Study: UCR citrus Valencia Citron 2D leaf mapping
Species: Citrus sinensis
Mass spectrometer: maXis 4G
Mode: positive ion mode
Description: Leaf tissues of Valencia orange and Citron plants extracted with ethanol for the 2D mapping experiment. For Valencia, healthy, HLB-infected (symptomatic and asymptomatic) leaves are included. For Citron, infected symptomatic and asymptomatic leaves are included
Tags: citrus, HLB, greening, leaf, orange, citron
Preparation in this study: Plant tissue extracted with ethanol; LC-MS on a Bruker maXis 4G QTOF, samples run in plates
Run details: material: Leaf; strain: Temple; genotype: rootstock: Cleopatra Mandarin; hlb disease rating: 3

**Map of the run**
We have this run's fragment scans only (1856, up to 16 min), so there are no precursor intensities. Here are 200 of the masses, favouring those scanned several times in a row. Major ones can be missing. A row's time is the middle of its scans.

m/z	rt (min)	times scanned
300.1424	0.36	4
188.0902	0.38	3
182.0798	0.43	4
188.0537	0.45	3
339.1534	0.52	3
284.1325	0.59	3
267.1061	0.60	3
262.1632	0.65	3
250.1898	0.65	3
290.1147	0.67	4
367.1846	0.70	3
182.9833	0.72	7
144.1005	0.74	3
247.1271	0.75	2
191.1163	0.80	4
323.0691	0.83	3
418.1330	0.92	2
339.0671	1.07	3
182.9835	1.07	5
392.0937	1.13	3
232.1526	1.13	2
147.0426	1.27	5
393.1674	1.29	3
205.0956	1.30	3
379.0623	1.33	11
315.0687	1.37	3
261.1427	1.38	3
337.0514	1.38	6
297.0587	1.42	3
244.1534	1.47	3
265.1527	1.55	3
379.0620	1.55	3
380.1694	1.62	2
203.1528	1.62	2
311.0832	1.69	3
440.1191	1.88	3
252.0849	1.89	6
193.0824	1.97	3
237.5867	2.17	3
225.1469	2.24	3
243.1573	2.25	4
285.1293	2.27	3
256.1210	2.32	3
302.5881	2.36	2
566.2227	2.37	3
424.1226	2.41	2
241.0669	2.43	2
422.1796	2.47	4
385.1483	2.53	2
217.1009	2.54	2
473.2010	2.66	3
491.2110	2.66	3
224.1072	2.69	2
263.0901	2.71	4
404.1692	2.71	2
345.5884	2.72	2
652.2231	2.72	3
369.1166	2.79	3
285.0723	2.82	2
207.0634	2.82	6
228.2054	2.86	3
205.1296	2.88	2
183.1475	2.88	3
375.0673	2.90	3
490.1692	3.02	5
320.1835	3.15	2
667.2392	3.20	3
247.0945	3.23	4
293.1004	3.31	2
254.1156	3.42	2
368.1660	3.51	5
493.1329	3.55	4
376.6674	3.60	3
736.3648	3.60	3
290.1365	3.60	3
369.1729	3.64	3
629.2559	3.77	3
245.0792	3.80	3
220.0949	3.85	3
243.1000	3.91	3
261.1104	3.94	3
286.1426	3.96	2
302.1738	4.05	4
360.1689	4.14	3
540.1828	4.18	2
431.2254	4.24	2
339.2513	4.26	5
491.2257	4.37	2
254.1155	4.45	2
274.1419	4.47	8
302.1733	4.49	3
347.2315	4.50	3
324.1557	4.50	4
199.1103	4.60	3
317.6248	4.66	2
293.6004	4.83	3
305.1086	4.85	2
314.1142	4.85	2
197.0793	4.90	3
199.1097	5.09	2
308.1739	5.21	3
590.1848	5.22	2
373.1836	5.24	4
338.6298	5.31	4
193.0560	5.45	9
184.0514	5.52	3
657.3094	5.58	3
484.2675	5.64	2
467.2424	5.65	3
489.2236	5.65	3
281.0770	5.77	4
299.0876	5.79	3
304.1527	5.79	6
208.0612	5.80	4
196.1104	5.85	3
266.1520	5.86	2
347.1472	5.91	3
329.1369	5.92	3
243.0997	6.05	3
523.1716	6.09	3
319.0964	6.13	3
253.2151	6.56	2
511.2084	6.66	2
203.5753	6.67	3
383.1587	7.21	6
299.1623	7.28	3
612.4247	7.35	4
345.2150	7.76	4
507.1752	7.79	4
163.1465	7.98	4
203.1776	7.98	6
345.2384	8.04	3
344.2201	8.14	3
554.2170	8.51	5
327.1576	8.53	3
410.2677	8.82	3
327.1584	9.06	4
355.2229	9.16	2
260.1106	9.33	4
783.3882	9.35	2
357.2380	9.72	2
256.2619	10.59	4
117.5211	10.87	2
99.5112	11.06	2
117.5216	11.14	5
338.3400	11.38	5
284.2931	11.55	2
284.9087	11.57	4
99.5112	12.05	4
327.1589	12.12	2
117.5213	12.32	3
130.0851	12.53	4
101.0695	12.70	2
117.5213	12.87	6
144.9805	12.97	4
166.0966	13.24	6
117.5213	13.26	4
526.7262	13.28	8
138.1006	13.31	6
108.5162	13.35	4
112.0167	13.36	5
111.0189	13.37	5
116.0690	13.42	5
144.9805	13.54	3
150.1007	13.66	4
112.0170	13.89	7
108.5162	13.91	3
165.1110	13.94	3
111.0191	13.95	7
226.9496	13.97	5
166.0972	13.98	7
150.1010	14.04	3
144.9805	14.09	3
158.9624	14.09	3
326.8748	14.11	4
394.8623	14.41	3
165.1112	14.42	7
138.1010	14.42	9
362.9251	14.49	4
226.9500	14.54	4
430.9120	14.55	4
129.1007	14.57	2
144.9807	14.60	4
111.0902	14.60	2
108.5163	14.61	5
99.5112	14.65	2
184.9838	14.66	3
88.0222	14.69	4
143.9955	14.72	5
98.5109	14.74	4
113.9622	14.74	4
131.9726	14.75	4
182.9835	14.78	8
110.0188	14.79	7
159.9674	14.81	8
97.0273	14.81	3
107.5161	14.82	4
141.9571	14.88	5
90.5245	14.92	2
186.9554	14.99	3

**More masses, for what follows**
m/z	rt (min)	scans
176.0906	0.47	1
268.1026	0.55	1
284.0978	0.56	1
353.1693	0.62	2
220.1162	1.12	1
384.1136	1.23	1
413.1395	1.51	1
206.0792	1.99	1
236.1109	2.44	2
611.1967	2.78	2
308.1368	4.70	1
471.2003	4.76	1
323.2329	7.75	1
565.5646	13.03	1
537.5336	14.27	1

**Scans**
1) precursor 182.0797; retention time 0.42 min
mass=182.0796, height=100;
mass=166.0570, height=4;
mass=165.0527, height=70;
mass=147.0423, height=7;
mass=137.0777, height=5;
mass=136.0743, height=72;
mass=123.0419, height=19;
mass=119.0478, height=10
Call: [M+H]+, C9H11NO3, NC(Cc1ccc(O)cc1)C(=O)O, Tyrosine [level 2]. Class: Carboxylic acids and derivatives.
Annotated peaks:
  182.0796 C9H12NO3+ precursor
  165.0527 C9H9O3+ (NH3 lost)
  147.0423 C9H7O2+ (H2O + NH3 lost)
  136.0743 C8H10NO+ (CH2O2 lost)
  123.0419 C7H7O2+ (C2H5NO lost)
  119.0478 C8H7O+ (CH5NO2 lost)

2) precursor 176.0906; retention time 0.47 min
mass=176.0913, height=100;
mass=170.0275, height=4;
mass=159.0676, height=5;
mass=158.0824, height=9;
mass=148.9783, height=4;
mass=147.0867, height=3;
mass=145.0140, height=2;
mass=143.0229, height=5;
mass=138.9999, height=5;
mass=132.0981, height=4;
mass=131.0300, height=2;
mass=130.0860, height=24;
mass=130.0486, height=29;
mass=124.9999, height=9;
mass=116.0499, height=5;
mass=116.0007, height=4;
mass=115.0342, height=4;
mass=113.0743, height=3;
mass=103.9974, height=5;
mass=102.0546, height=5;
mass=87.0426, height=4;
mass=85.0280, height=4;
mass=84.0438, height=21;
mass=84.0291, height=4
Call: Tentatively Poly(gamma-ethyl L-glutamate), CCOC(=O)CCC(N)C(=O)O (C7H13NO4, [M+H]+). Likely class: Carboxylic acids and derivatives.
Structure candidates for C7H13NO4 [M+H]+, most likely first:
  63% Poly(gamma-ethyl L-glutamate), CCOC(=O)CCC(N)C(=O)O
  37% none of these
Annotated peaks:
  176.0913 C7H14NO4+ precursor
  130.0860 C6H12NO2+ (CH2O2 lost)
  130.0486 C5H8NO3+ (C2H6O lost)
  103.9974 C2H2NO4+ (C5H12 lost)
  102.0546 C4H8NO2+ (C3H6O2 lost)
  87.0426 C4H7O2+ (C3H7NO2 lost)
  85.0280 C4H5O2+ (C3H9NO2 lost)
  84.0438 C4H6NO+ (C3H8O3 lost)

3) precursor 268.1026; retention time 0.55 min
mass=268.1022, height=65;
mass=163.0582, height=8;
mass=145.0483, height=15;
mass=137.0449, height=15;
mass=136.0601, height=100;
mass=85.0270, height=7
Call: Likely Adenosine, Nc1ncnc2c1ncn2C1OC(CO)C(O)C1O (C10H13N5O4, [M+H]+).
Structure candidates for C10H13N5O4 [M+H]+, most likely first:
  77% Adenosine, Nc1ncnc2c1ncn2C1OC(CO)C(O)C1O
  23% none of these
Annotated peaks:
  268.1022 C10H14N5O4+ precursor
  137.0449 C5H5N4O+
  136.0601 C5H6N5+ protonated adenine
  85.0270 C4H5O2+

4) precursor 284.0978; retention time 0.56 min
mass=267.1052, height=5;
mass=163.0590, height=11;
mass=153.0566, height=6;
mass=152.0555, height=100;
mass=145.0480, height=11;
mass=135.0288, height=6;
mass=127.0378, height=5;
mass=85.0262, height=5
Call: [M+H]+ of C10H13N5O5; a weak lead is Guanosine, Nc1nc2c(ncn2C2OC(CO)C(O)C2O)c(=O)[nH]1 or something close to it. Likely class: Purine nucleosides.
Structure candidates for C10H13N5O5 [M+H]+, most likely first:
  5% Crotonoside, Nc1nc(O)nc2c1ncn2C1OC(CO)C(O)C1O
  5% Guanosine, Nc1nc2c(ncn2C2OC(CO)C(O)C2O)c(=O)[nH]1
  90% none of these
Annotated peaks:
  152.0555 C5H6N5O+
  145.0480 C6H9O4+
  127.0378 C6H7O3+

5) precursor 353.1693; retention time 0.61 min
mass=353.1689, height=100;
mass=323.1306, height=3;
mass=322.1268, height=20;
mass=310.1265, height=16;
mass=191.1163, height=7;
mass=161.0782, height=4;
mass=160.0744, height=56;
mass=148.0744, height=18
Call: [M+H]+ of C17H24N2O6; a weak lead is CNCCc1c[nH]c2ccc(OC3OC(CO)C(O)C(O)C3O)cc12 or something close to it. Likely class: Organooxygen compounds.
Annotated peaks:
  353.1689 C17H25N2O6+ precursor
  322.1268 C16H20NO6+ (CH5N lost)
  310.1265 C15H20NO6+ (C2H5N lost)
  191.1163 C11H15N2O+
  160.0744 C10H10NO+
  148.0744 C9H10NO+

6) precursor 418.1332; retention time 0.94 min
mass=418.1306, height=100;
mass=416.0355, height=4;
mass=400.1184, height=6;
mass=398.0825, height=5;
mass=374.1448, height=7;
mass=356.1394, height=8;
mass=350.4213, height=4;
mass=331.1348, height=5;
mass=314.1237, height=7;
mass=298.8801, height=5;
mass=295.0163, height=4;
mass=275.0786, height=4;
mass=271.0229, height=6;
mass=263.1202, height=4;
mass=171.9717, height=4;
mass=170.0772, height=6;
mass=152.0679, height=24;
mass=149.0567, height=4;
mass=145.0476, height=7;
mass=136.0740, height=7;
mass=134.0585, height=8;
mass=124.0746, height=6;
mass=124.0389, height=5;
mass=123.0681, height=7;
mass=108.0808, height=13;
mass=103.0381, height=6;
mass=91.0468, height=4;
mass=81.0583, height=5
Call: [M+H]+ of C17H23NO11; a weak lead is Cc1ncc(COC2OC(COC(=O)CC(=O)O)C(O)C(O)C2O)c(CO)c1O or something close to it. This scan alone may not settle the call.
Annotated peaks:
  418.1306 C17H24NO11+ precursor
  400.1184 C17H22NO10+ (H2O lost)
  374.1448 C16H24NO9+ (CO2 lost)
  331.1348 C15H23O8+ (C2HNO3 lost)
  314.1237 C14H20NO7+
  152.0679 C8H10NO2+
  145.0476 C6H9O4+
  136.0740 C8H10NO+
  134.0585 C8H8NO+
  124.0746 C7H10NO+
  124.0389 C6H6NO2+
  108.0808 C7H10N+
  103.0381 C4H7O3+

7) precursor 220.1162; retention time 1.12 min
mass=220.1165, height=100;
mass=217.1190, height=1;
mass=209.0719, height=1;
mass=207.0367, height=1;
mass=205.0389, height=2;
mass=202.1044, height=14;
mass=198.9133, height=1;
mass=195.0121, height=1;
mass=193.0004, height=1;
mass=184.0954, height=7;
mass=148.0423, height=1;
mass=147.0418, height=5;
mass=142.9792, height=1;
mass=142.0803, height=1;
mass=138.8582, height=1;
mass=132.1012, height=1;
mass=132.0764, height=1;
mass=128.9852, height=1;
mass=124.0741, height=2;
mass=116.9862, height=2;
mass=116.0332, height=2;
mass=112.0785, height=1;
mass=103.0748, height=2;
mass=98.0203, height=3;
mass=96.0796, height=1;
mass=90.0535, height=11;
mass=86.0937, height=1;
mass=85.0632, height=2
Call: Likely pantothenic acid, CC(C)(CO)C(O)C(=O)NCCC(=O)O (C9H17NO5, [M+H]+). Likely class: Organooxygen compounds. This scan alone may not settle the call.
Structure candidates for C9H17NO5 [M+H]+, most likely first:
  85% pantothenic acid, CC(C)(CO)C(O)C(=O)NCCC(=O)O
  15% none of these
Annotated peaks:
  220.1165 C9H18NO5+ precursor
  202.1044 C9H16NO4+ (H2O lost)
  184.0954 C9H14NO3+ (2 H2O lost)
  132.1012 C6H14NO2+ (C3H4O3 lost)
  124.0741 C7H10NO+
  116.0332 C4H6NO3+ (*C(=O)NCCC(=O)O)
  103.0748 C5H11O2+ (*C(O)C(C)(C)CO)
  96.0796 C6H10N+
  90.0535 C3H8NO2+
  85.0632 C5H9O+

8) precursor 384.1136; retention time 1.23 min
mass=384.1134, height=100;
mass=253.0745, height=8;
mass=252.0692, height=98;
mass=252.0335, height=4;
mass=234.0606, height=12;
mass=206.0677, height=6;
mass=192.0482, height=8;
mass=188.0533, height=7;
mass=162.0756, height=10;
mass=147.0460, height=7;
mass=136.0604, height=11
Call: Formula C14H17N5O8, ion [M+H]+. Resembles S-N6-succinyladenosine (O=C(O)CC(Nc1ncnc2c1ncn2C1OC(CO)C(O)C1O)C(=O)O) but not peak for peak; possibly an isomer. Belongs to Nucleosides, nucleotides, and analogues / Purine nucleosides.
Annotated peaks:
  384.1134 C14H18N5O8+ precursor
  192.0482 C6H10NO6+
  188.0533 C7H10NO5+

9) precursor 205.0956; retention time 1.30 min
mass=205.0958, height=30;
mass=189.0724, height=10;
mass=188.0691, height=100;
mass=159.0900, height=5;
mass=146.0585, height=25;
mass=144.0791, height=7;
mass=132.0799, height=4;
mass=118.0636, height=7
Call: [M+H]+ of Tryptophan (C11H12N2O2); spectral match. NC(Cc1c[nH]c2ccccc12)C(=O)O The isomer O=C(O)CNCc1c[nH]c2ccccc12 fits about as well. Class: Indoles and derivatives.
Annotated peaks:
  205.0958 C11H13N2O2+ precursor
  188.0691 C11H10NO2+ (NH3 lost)
  159.0900 C10H11N2+ (CH2O2 lost)
  146.0585 C9H8NO+ (C2H5NO lost)
  144.0791 C10H10N+ (CH3NO2 lost)
  132.0799 C9H10N+ (C2H3NO2 lost)
  118.0636 C8H8N+ (C3H5NO2 lost)

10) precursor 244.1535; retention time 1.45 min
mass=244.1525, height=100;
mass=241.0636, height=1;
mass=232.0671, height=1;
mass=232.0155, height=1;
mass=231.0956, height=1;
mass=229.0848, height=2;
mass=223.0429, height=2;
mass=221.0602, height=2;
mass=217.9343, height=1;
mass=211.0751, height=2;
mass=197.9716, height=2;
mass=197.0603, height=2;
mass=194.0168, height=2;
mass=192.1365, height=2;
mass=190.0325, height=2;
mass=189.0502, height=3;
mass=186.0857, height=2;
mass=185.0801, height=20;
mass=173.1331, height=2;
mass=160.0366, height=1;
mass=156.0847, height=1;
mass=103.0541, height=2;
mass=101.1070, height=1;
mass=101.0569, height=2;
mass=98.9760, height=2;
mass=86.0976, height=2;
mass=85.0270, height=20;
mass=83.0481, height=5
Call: Lipid: CAR 5:1 (C12H21NO4, [M+H]+).
Annotated peaks:
  244.1525 C12H22NO4+ precursor
  185.0801 C9H13O4+ (C3H9N lost)
  103.0541 C8H7+
  85.0270 C4H5O2+
  83.0481 C5H7O+

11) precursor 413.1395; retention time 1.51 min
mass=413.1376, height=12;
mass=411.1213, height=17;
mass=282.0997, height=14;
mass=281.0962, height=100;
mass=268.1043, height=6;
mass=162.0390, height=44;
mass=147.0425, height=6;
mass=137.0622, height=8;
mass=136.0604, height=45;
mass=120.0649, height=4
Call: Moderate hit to N6-Threonylcarbamoyladenosine, C1(n2cnc3c(NC(=O)NC(C(=O)O)C(C)O)ncnc32)OC(CO)C(O)C1O; C15H20N6O8 as [M+H]+. The formula is firmer than the structure. Belongs to Nucleosides, nucleotides, and analogues / Purine nucleosides.
Annotated peaks:
  413.1376 C15H21N6O8+ precursor
  120.0649 C4H10NO3+

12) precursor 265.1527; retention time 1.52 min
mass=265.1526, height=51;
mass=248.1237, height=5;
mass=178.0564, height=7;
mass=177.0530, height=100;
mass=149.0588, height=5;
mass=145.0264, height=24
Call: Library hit: Feruloylputrescine; C14H20N2O3; [M+H]+; COc1cc(C=CC(=O)NCCCCN)ccc1O. Class: Phenylpropanoids and polyketides > Cinnamic acids and derivatives.
Annotated peaks:
  265.1526 C14H21N2O3+ precursor
  177.0530 C10H9O3+ feruloyl acylium
  149.0588 C9H9O2+ (*C=Cc1ccc(O)c(OC)c1)
  145.0264 C9H5O2+

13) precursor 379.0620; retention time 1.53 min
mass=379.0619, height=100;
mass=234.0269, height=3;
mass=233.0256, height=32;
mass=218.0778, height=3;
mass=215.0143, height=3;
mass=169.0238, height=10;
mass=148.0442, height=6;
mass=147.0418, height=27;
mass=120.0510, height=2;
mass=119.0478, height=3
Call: Tentatively Coumaroyl + C6H9O8, O=C(C=Cc1ccc(O)cc1)OC(C(=O)O)C(O)C(O)C(O)C(=O)O (C15H16O10, [M+Na]+).
Structure candidates for C15H16O10 [M+Na]+, most likely first:
  64% Coumaroyl + C6H9O8, O=C(C=Cc1ccc(O)cc1)OC(C(=O)O)C(O)C(O)C(O)C(=O)O
  36% none of these
Annotated peaks:
  379.0619 C15H16NaO10+ precursor
  215.0143 C6H8NaO7+
  169.0238 C9H6NaO2+
  119.0478 C8H7O+

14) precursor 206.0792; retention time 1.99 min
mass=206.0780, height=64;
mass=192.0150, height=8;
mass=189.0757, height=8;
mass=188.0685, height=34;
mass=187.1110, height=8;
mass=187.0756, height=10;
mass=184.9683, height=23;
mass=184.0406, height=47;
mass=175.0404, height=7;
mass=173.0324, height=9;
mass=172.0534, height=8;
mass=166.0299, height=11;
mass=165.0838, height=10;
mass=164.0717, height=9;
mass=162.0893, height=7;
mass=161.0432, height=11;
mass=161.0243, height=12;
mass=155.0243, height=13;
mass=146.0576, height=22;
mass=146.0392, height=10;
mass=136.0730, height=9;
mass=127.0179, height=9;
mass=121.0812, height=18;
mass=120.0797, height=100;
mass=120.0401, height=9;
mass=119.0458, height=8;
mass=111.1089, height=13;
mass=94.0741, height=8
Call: Tentatively 3-(2,3-dihydroindol-1-yl)-3-oxopropanoic acid, O=C(O)CC(=O)N1CCc2ccccc21 (C11H11NO3, [M+H]+). This scan alone may not settle the call.
Structure candidates for C11H11NO3 [M+H]+, most likely first:
  53% 3-(2,3-dihydroindol-1-yl)-3-oxopropanoic acid, O=C(O)CC(=O)N1CCc2ccccc21
  47% none of these
Annotated peaks:
  206.0780 C11H12NO3+ precursor
  188.0685 C11H10NO2+ (H2O lost)
  162.0893 C10H12NO+ (CO2 lost)
  146.0576 C9H8NO+ (C2H4O2 lost)
  120.0797 C8H10N+ (C3H2O3 lost)

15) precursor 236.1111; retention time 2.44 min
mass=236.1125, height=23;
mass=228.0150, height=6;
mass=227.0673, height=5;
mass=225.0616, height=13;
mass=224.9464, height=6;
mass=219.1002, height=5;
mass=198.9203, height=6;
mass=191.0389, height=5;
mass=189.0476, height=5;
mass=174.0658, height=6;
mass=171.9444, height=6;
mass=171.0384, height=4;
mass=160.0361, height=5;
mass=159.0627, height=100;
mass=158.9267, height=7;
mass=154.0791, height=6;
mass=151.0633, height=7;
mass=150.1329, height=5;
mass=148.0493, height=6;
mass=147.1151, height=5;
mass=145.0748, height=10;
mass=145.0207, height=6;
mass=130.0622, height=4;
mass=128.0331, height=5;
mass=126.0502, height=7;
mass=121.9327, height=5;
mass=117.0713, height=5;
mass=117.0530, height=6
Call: Likely triacetin, CC(=O)OCC(COC(C)=O)OC(C)=O (C9H14O6, [M+NH4]+). This scan alone may not settle the call.
Structure candidates for C9H14O6 [M+NH4]+, most likely first:
  83% triacetin, CC(=O)OCC(COC(C)=O)OC(C)=O
  17% none of these
Annotated peaks:
  236.1125 C9H18NO6+ precursor
  159.0627 C7H11O4+ (C2H7NO2 lost)
  117.0530 C5H9O3+

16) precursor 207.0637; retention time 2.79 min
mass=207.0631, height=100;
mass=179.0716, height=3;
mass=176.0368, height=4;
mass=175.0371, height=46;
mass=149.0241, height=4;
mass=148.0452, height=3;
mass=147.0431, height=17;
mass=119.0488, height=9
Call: Sinapic acid, COc1cc(C=CC(=O)O)cc(OC)c1O or a close isomer (C11H12O5, [M+H-H2O]+). Likely class: Cinnamic acids and derivatives.
Structure candidates for C11H12O5 [M+H-H2O]+, most likely first:
  41% Sinapic acid, COc1cc(C=CC(=O)O)cc(OC)c1O
  59% none of these
Annotated peaks:
  207.0631 C11H11O4+ precursor
  175.0371 C10H7O3+ (CH4O lost)
  147.0431 C9H7O2+ (C2H4O2 lost)
  119.0488 C8H7O+ (C3H4O3 lost)

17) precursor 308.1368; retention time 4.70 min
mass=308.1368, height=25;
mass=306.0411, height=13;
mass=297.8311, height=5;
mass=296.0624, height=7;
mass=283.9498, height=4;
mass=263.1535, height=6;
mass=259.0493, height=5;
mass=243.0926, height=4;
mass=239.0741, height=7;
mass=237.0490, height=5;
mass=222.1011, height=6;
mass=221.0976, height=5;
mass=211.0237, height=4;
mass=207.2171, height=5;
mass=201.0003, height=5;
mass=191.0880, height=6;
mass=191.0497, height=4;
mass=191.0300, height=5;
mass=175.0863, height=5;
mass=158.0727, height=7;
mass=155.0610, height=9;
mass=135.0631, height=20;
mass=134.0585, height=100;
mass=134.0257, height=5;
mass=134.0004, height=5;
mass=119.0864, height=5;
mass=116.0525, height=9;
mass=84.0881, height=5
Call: Likely Anitrazafen, COc1ccc(-c2nnc(C)nc2-c2ccc(OC)cc2)cc1 (C18H17N3O2, [M+H]+). This scan alone may not settle the call.
Structure candidates for C18H17N3O2 [M+H]+, most likely first:
  72% Anitrazafen, COc1ccc(-c2nnc(C)nc2-c2ccc(OC)cc2)cc1
  28% none of these
Annotated peaks:
  308.1368 C18H18N3O2+ precursor
  222.1011 C14H12N3+ (C4H6O2 lost)
  175.0863 C10H11N2O+
  134.0585 C8H8NO+

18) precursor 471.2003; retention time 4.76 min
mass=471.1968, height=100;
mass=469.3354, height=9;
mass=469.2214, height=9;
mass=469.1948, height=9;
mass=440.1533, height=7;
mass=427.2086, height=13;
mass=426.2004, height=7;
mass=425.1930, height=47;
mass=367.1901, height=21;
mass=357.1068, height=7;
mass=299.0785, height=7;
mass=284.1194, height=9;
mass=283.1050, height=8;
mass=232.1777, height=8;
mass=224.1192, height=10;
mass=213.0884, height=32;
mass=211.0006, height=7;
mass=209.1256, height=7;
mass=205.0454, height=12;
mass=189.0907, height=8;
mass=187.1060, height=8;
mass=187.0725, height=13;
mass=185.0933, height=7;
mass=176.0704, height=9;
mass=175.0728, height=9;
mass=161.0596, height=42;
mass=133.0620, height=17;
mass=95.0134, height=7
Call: [M+H]+ of C26H30O8; probably Limonin, CC1(C)OC2CC(=O)OCC23C1CC(=O)C1(C)C3CCC2(C)C(c3ccoc3)OC(=O)C3OC321 or a near isomer.
Structure candidates for C26H30O8 [M+H]+, most likely first:
  35% Limonin, CC1(C)OC2CC(=O)OCC23C1CC(=O)C1(C)C3CCC2(C)C(c3ccoc3)OC(=O)C3OC321
  8% CC1(O)CC2CC(=O)OCC23C1CC(=O)C1(C)C3CCC2(C)C(c3ccoc3)OC(=O)C3OC321
  7% CC12COC3C1C(C)(C=CC(=O)O2)C1CCC2(C)C(c4ccoc4)OC(=O)C4OC42C1(C)C3O
  7% CC1(C)OC2CC(=O)OCC23C1CC(=O)C1(C)C3CCC2(C)C(c3ccco3)OC(=O)C3OC321
  5% CC1(C)OC2CCC(=O)OC23C1CC(=O)C1(C)C3CCC2(C)C(c3ccoc3)OC(=O)C3OC321
  38% none of these
Annotated peaks:
  471.1968 C26H31O8+ precursor
  427.2086 C25H31O6+ (CO2 lost)
  425.1930 C25H29O6+ (CH2O2 lost)
  367.1901 C23H27O4+
  357.1068 C23H17O4+
  213.0884 C14H13O2+
  189.0907 C12H13O2+
  187.0725 C12H11O2+
  185.0933 C13H13O+
  175.0728 C11H11O2+
  161.0596 C10H9O2+
  95.0134 C5H3O2+

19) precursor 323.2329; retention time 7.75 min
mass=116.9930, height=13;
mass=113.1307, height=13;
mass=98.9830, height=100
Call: Tentatively Bis(2-ethylhexyl) phosphate, CCCCC(CC)COP(=O)(O)OCC(CC)CCCC (C16H35O4P, [M+H]+). Likely class: Organic phosphoric acids and derivatives.
Structure candidates for C16H35O4P [M+H]+, most likely first:
  62% Bis(2-ethylhexyl) phosphate, CCCCC(CC)COP(=O)(O)OCC(CC)CCCC
  38% none of these
Annotated peaks:
  113.1307 C8H17+
  98.9830 H4O4P+

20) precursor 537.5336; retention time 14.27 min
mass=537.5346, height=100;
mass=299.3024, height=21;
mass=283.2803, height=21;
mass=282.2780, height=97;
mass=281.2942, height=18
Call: [M+H]+ of C34H68N2O2; a weak lead is N-[2-(hexadecanoylamino)ethyl]hexadecanamide, CCCCCCCCCCCCCCCC(=O)NCCNC(=O)CCCCCCCCCCCCCCC or something close to it. Likely class: Fatty Acyls.
Annotated peaks:
  537.5346 C34H69N2O2+ precursor
  299.3024 C18H39N2O+
  282.2780 C18H36NO+
  281.2942 C18H37N2+

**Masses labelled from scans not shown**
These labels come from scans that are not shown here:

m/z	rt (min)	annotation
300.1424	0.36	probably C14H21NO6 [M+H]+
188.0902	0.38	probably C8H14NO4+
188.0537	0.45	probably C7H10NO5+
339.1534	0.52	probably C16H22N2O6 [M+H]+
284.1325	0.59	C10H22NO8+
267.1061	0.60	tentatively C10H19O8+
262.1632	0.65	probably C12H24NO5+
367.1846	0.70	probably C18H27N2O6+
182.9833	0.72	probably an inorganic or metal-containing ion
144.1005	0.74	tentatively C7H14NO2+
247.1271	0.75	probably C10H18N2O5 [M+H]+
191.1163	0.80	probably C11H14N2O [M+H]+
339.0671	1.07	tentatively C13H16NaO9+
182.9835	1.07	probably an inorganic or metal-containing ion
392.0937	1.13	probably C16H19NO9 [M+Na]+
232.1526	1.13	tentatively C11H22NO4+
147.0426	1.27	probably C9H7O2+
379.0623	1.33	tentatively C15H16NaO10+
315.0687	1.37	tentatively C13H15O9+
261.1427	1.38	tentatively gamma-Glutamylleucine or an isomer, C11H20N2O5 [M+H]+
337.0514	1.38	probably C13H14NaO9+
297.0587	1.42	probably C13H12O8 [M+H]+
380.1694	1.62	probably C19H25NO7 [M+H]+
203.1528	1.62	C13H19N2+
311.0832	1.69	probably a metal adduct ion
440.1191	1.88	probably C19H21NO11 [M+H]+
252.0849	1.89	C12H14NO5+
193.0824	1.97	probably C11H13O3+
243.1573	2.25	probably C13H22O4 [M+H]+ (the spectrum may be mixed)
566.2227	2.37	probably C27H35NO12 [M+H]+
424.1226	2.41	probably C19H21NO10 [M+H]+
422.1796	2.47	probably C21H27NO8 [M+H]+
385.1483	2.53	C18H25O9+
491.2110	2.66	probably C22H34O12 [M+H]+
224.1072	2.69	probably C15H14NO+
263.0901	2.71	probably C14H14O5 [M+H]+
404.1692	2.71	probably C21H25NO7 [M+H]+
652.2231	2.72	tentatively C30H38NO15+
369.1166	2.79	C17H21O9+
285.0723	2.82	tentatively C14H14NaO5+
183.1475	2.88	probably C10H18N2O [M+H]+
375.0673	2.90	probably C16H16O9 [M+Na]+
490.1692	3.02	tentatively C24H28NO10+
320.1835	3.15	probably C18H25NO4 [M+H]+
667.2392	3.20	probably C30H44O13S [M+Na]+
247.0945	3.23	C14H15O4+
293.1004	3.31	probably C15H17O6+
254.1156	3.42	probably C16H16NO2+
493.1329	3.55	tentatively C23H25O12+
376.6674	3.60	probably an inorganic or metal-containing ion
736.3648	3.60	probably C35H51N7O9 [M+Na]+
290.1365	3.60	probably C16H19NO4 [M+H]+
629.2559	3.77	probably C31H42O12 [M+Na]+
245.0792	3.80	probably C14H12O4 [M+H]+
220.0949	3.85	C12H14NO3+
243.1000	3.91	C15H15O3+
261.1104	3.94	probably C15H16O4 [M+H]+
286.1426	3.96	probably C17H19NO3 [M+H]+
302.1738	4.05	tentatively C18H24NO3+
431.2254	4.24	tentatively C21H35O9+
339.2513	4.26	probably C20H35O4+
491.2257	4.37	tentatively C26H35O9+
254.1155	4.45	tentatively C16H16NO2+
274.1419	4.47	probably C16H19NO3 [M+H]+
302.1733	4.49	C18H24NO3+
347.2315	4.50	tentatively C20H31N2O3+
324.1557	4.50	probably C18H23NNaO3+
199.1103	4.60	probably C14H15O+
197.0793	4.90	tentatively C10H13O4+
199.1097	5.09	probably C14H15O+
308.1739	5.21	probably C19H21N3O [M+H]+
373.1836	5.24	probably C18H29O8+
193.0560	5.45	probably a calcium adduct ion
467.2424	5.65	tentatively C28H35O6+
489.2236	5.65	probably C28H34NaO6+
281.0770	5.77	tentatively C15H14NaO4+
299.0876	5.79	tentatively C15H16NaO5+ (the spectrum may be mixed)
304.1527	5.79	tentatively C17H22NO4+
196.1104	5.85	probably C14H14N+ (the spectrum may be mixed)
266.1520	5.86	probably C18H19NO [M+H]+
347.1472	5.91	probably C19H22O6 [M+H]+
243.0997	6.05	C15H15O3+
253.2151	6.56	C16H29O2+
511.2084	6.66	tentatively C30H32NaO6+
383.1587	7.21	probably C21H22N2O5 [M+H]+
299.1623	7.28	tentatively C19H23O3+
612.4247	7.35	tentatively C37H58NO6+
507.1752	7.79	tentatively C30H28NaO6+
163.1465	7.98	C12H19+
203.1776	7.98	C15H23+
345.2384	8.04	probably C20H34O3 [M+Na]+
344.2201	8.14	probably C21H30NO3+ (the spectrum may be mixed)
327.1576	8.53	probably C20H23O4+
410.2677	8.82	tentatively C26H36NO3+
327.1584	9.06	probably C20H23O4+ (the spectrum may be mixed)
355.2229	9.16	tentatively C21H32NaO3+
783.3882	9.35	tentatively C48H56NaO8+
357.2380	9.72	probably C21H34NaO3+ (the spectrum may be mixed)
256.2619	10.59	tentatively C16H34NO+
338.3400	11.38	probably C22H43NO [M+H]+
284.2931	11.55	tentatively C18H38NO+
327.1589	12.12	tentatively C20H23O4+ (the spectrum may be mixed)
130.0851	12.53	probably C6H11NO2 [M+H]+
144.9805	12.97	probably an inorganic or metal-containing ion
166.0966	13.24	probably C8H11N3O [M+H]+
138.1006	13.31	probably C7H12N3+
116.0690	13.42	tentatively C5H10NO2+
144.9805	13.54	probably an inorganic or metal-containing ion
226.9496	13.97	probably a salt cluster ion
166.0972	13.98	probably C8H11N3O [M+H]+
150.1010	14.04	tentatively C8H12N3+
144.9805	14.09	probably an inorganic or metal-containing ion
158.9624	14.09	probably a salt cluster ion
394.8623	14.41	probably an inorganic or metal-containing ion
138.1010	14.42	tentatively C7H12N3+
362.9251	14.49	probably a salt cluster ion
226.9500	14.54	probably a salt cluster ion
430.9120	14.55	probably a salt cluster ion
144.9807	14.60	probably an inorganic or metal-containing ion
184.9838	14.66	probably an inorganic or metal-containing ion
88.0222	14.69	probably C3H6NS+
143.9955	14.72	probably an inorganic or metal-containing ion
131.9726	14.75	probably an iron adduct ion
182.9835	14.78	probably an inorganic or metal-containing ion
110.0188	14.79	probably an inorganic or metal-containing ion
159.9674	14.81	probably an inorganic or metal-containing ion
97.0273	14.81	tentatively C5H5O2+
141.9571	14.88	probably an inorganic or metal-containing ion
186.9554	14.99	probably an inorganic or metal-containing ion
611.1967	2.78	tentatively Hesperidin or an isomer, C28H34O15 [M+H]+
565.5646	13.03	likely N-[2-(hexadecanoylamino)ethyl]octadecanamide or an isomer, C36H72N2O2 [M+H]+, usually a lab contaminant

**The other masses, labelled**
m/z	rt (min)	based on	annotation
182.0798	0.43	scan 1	putatively Tyrosine, C9H11NO3 [M+H]+
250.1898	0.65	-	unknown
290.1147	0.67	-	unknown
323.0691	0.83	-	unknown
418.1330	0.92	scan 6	tentatively Cc1ncc(COC2OC(COC(=O)CC(=O)O)C(O)C(O)C2O)c(CO)c1O or an isomer, C17H23NO11 [M+H]+
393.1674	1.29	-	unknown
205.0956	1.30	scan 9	putatively Tryptophan or an isomer, C11H12N2O2 [M+H]+
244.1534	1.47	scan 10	CAR 5:1, C12H21NO4 [M+H]+
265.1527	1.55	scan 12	putatively Feruloylputrescine, C14H20N2O3 [M+H]+
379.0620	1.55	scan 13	tentatively Coumaroyl + C6H9O8, C15H16O10 [M+Na]+
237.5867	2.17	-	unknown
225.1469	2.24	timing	probably [M+H-H2O]+ of the molecule that gives 243.1573 (C13H22O4)
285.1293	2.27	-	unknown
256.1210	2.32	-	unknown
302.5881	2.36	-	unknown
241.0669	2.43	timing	probably [M+Na]+ of the molecule that gives 236.1109 (likely triacetin)
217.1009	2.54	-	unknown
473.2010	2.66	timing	probably [M+H-H2O]+ of the molecule that gives 491.2110 (C22H34O12)
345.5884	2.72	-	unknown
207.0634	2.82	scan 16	Sinapic acid or an isomer, C11H12O5 [M+H-H2O]+
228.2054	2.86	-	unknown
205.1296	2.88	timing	probably [M+Na]+ of the molecule that gives 183.1475 (C10H18N2O)
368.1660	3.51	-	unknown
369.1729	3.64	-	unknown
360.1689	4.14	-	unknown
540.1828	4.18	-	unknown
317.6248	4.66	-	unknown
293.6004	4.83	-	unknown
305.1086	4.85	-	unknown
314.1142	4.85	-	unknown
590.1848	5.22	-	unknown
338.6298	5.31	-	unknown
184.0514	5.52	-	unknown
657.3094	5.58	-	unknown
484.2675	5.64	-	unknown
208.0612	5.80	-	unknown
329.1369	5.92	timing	probably [M+H-H2O]+ of the molecule that gives 347.1472 (C19H22O6)
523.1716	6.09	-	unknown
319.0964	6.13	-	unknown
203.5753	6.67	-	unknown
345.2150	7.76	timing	probably [M+Na]+ of the molecule that gives 323.2329 (tentatively Bis(2-ethylhexyl) phosphate), usually a lab contaminant
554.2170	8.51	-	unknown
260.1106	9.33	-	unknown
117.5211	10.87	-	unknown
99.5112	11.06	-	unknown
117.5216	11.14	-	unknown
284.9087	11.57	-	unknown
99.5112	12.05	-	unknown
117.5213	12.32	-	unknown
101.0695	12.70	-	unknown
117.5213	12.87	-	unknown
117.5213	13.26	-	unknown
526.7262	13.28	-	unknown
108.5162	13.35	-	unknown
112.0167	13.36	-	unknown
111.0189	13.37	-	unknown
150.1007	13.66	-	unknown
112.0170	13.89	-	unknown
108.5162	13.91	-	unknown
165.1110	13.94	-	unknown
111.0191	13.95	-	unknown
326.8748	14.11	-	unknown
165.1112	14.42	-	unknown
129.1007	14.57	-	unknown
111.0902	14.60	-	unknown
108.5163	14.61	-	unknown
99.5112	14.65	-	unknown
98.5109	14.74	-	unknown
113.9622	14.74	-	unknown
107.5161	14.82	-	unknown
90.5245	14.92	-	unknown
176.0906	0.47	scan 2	tentatively Poly(gamma-ethyl L-glutamate), C7H13NO4 [M+H]+
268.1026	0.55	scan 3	likely Adenosine, C10H13N5O4 [M+H]+
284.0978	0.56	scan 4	tentatively Guanosine or an isomer, C10H13N5O5 [M+H]+
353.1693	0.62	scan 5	tentatively CNCCc1c[nH]c2ccc(OC3OC(CO)C(O)C(O)C3O)cc12 or an isomer, C17H24N2O6 [M+H]+
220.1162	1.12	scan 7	likely pantothenic acid, C9H17NO5 [M+H]+
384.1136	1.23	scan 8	tentatively S-N6-succinyladenosine or an isomer, C14H17N5O8 [M+H]+
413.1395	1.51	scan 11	tentatively N6-Threonylcarbamoyladenosine or an isomer, C15H20N6O8 [M+H]+
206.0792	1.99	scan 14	tentatively 3-(2,3-dihydroindol-1-yl)-3-oxopropanoic acid, C11H11NO3 [M+H]+
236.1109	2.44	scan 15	likely triacetin, C9H14O6 [M+NH4]+
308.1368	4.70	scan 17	likely Anitrazafen, C18H17N3O2 [M+H]+
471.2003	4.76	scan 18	likely Limonin or an isomer, C26H30O8 [M+H]+
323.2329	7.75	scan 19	tentatively Bis(2-ethylhexyl) phosphate, C16H35O4P [M+H]+, usually a lab contaminant
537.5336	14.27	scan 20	tentatively N-[2-(hexadecanoylamino)ethyl]hexadecanamide or an isomer, C34H68N2O2 [M+H]+, usually a lab contaminant

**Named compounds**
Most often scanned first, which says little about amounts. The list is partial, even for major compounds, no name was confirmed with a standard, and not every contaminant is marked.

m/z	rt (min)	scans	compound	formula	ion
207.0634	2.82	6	Sinapic acid or an isomer	C11H12O5	[M+H-H2O]+
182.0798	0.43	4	putatively Tyrosine	C9H11NO3	[M+H]+
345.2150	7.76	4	tentatively Bis(2-ethylhexyl) phosphate, usually a lab contaminant	C16H35O4P	probably [M+Na]+
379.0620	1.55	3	tentatively Coumaroyl + C6H9O8	C15H16O10	[M+Na]+
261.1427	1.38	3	tentatively gamma-Glutamylleucine or an isomer	C11H20N2O5	[M+H]+
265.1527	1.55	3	putatively Feruloylputrescine	C14H20N2O3	[M+H]+
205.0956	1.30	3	putatively Tryptophan or an isomer	C11H12N2O2	[M+H]+
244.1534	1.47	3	CAR 5:1	C12H21NO4	[M+H]+
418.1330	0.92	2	tentatively Cc1ncc(COC2OC(COC(=O)CC(=O)O)C(O)C(O)C2O)c(CO)c1O or an isomer	C17H23NO11	[M+H]+
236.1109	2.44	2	likely triacetin	C9H14O6	[M+NH4]+
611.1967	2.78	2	tentatively Hesperidin or an isomer	C28H34O15	[M+H]+
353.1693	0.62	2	tentatively CNCCc1c[nH]c2ccc(OC3OC(CO)C(O)C(O)C3O)cc12 or an isomer	C17H24N2O6	[M+H]+
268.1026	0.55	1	likely Adenosine	C10H13N5O4	[M+H]+
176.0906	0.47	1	tentatively Poly(gamma-ethyl L-glutamate)	C7H13NO4	[M+H]+
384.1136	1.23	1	tentatively S-N6-succinyladenosine or an isomer	C14H17N5O8	[M+H]+
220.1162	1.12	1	likely pantothenic acid	C9H17NO5	[M+H]+
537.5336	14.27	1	tentatively N-[2-(hexadecanoylamino)ethyl]hexadecanamide or an isomer, usually a lab contaminant	C34H68N2O2	[M+H]+
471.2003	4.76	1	likely Limonin or an isomer	C26H30O8	[M+H]+
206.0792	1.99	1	tentatively 3-(2,3-dihydroindol-1-yl)-3-oxopropanoic acid	C11H11NO3	[M+H]+
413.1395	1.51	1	tentatively N6-Threonylcarbamoyladenosine or an isomer	C15H20N6O8	[M+H]+
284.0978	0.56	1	tentatively Guanosine or an isomer	C10H13N5O5	[M+H]+
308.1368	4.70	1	likely Anitrazafen	C18H17N3O2	[M+H]+
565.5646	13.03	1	likely N-[2-(hexadecanoylamino)ethyl]octadecanamide or an isomer, usually a lab contaminant	C36H72N2O2	[M+H]+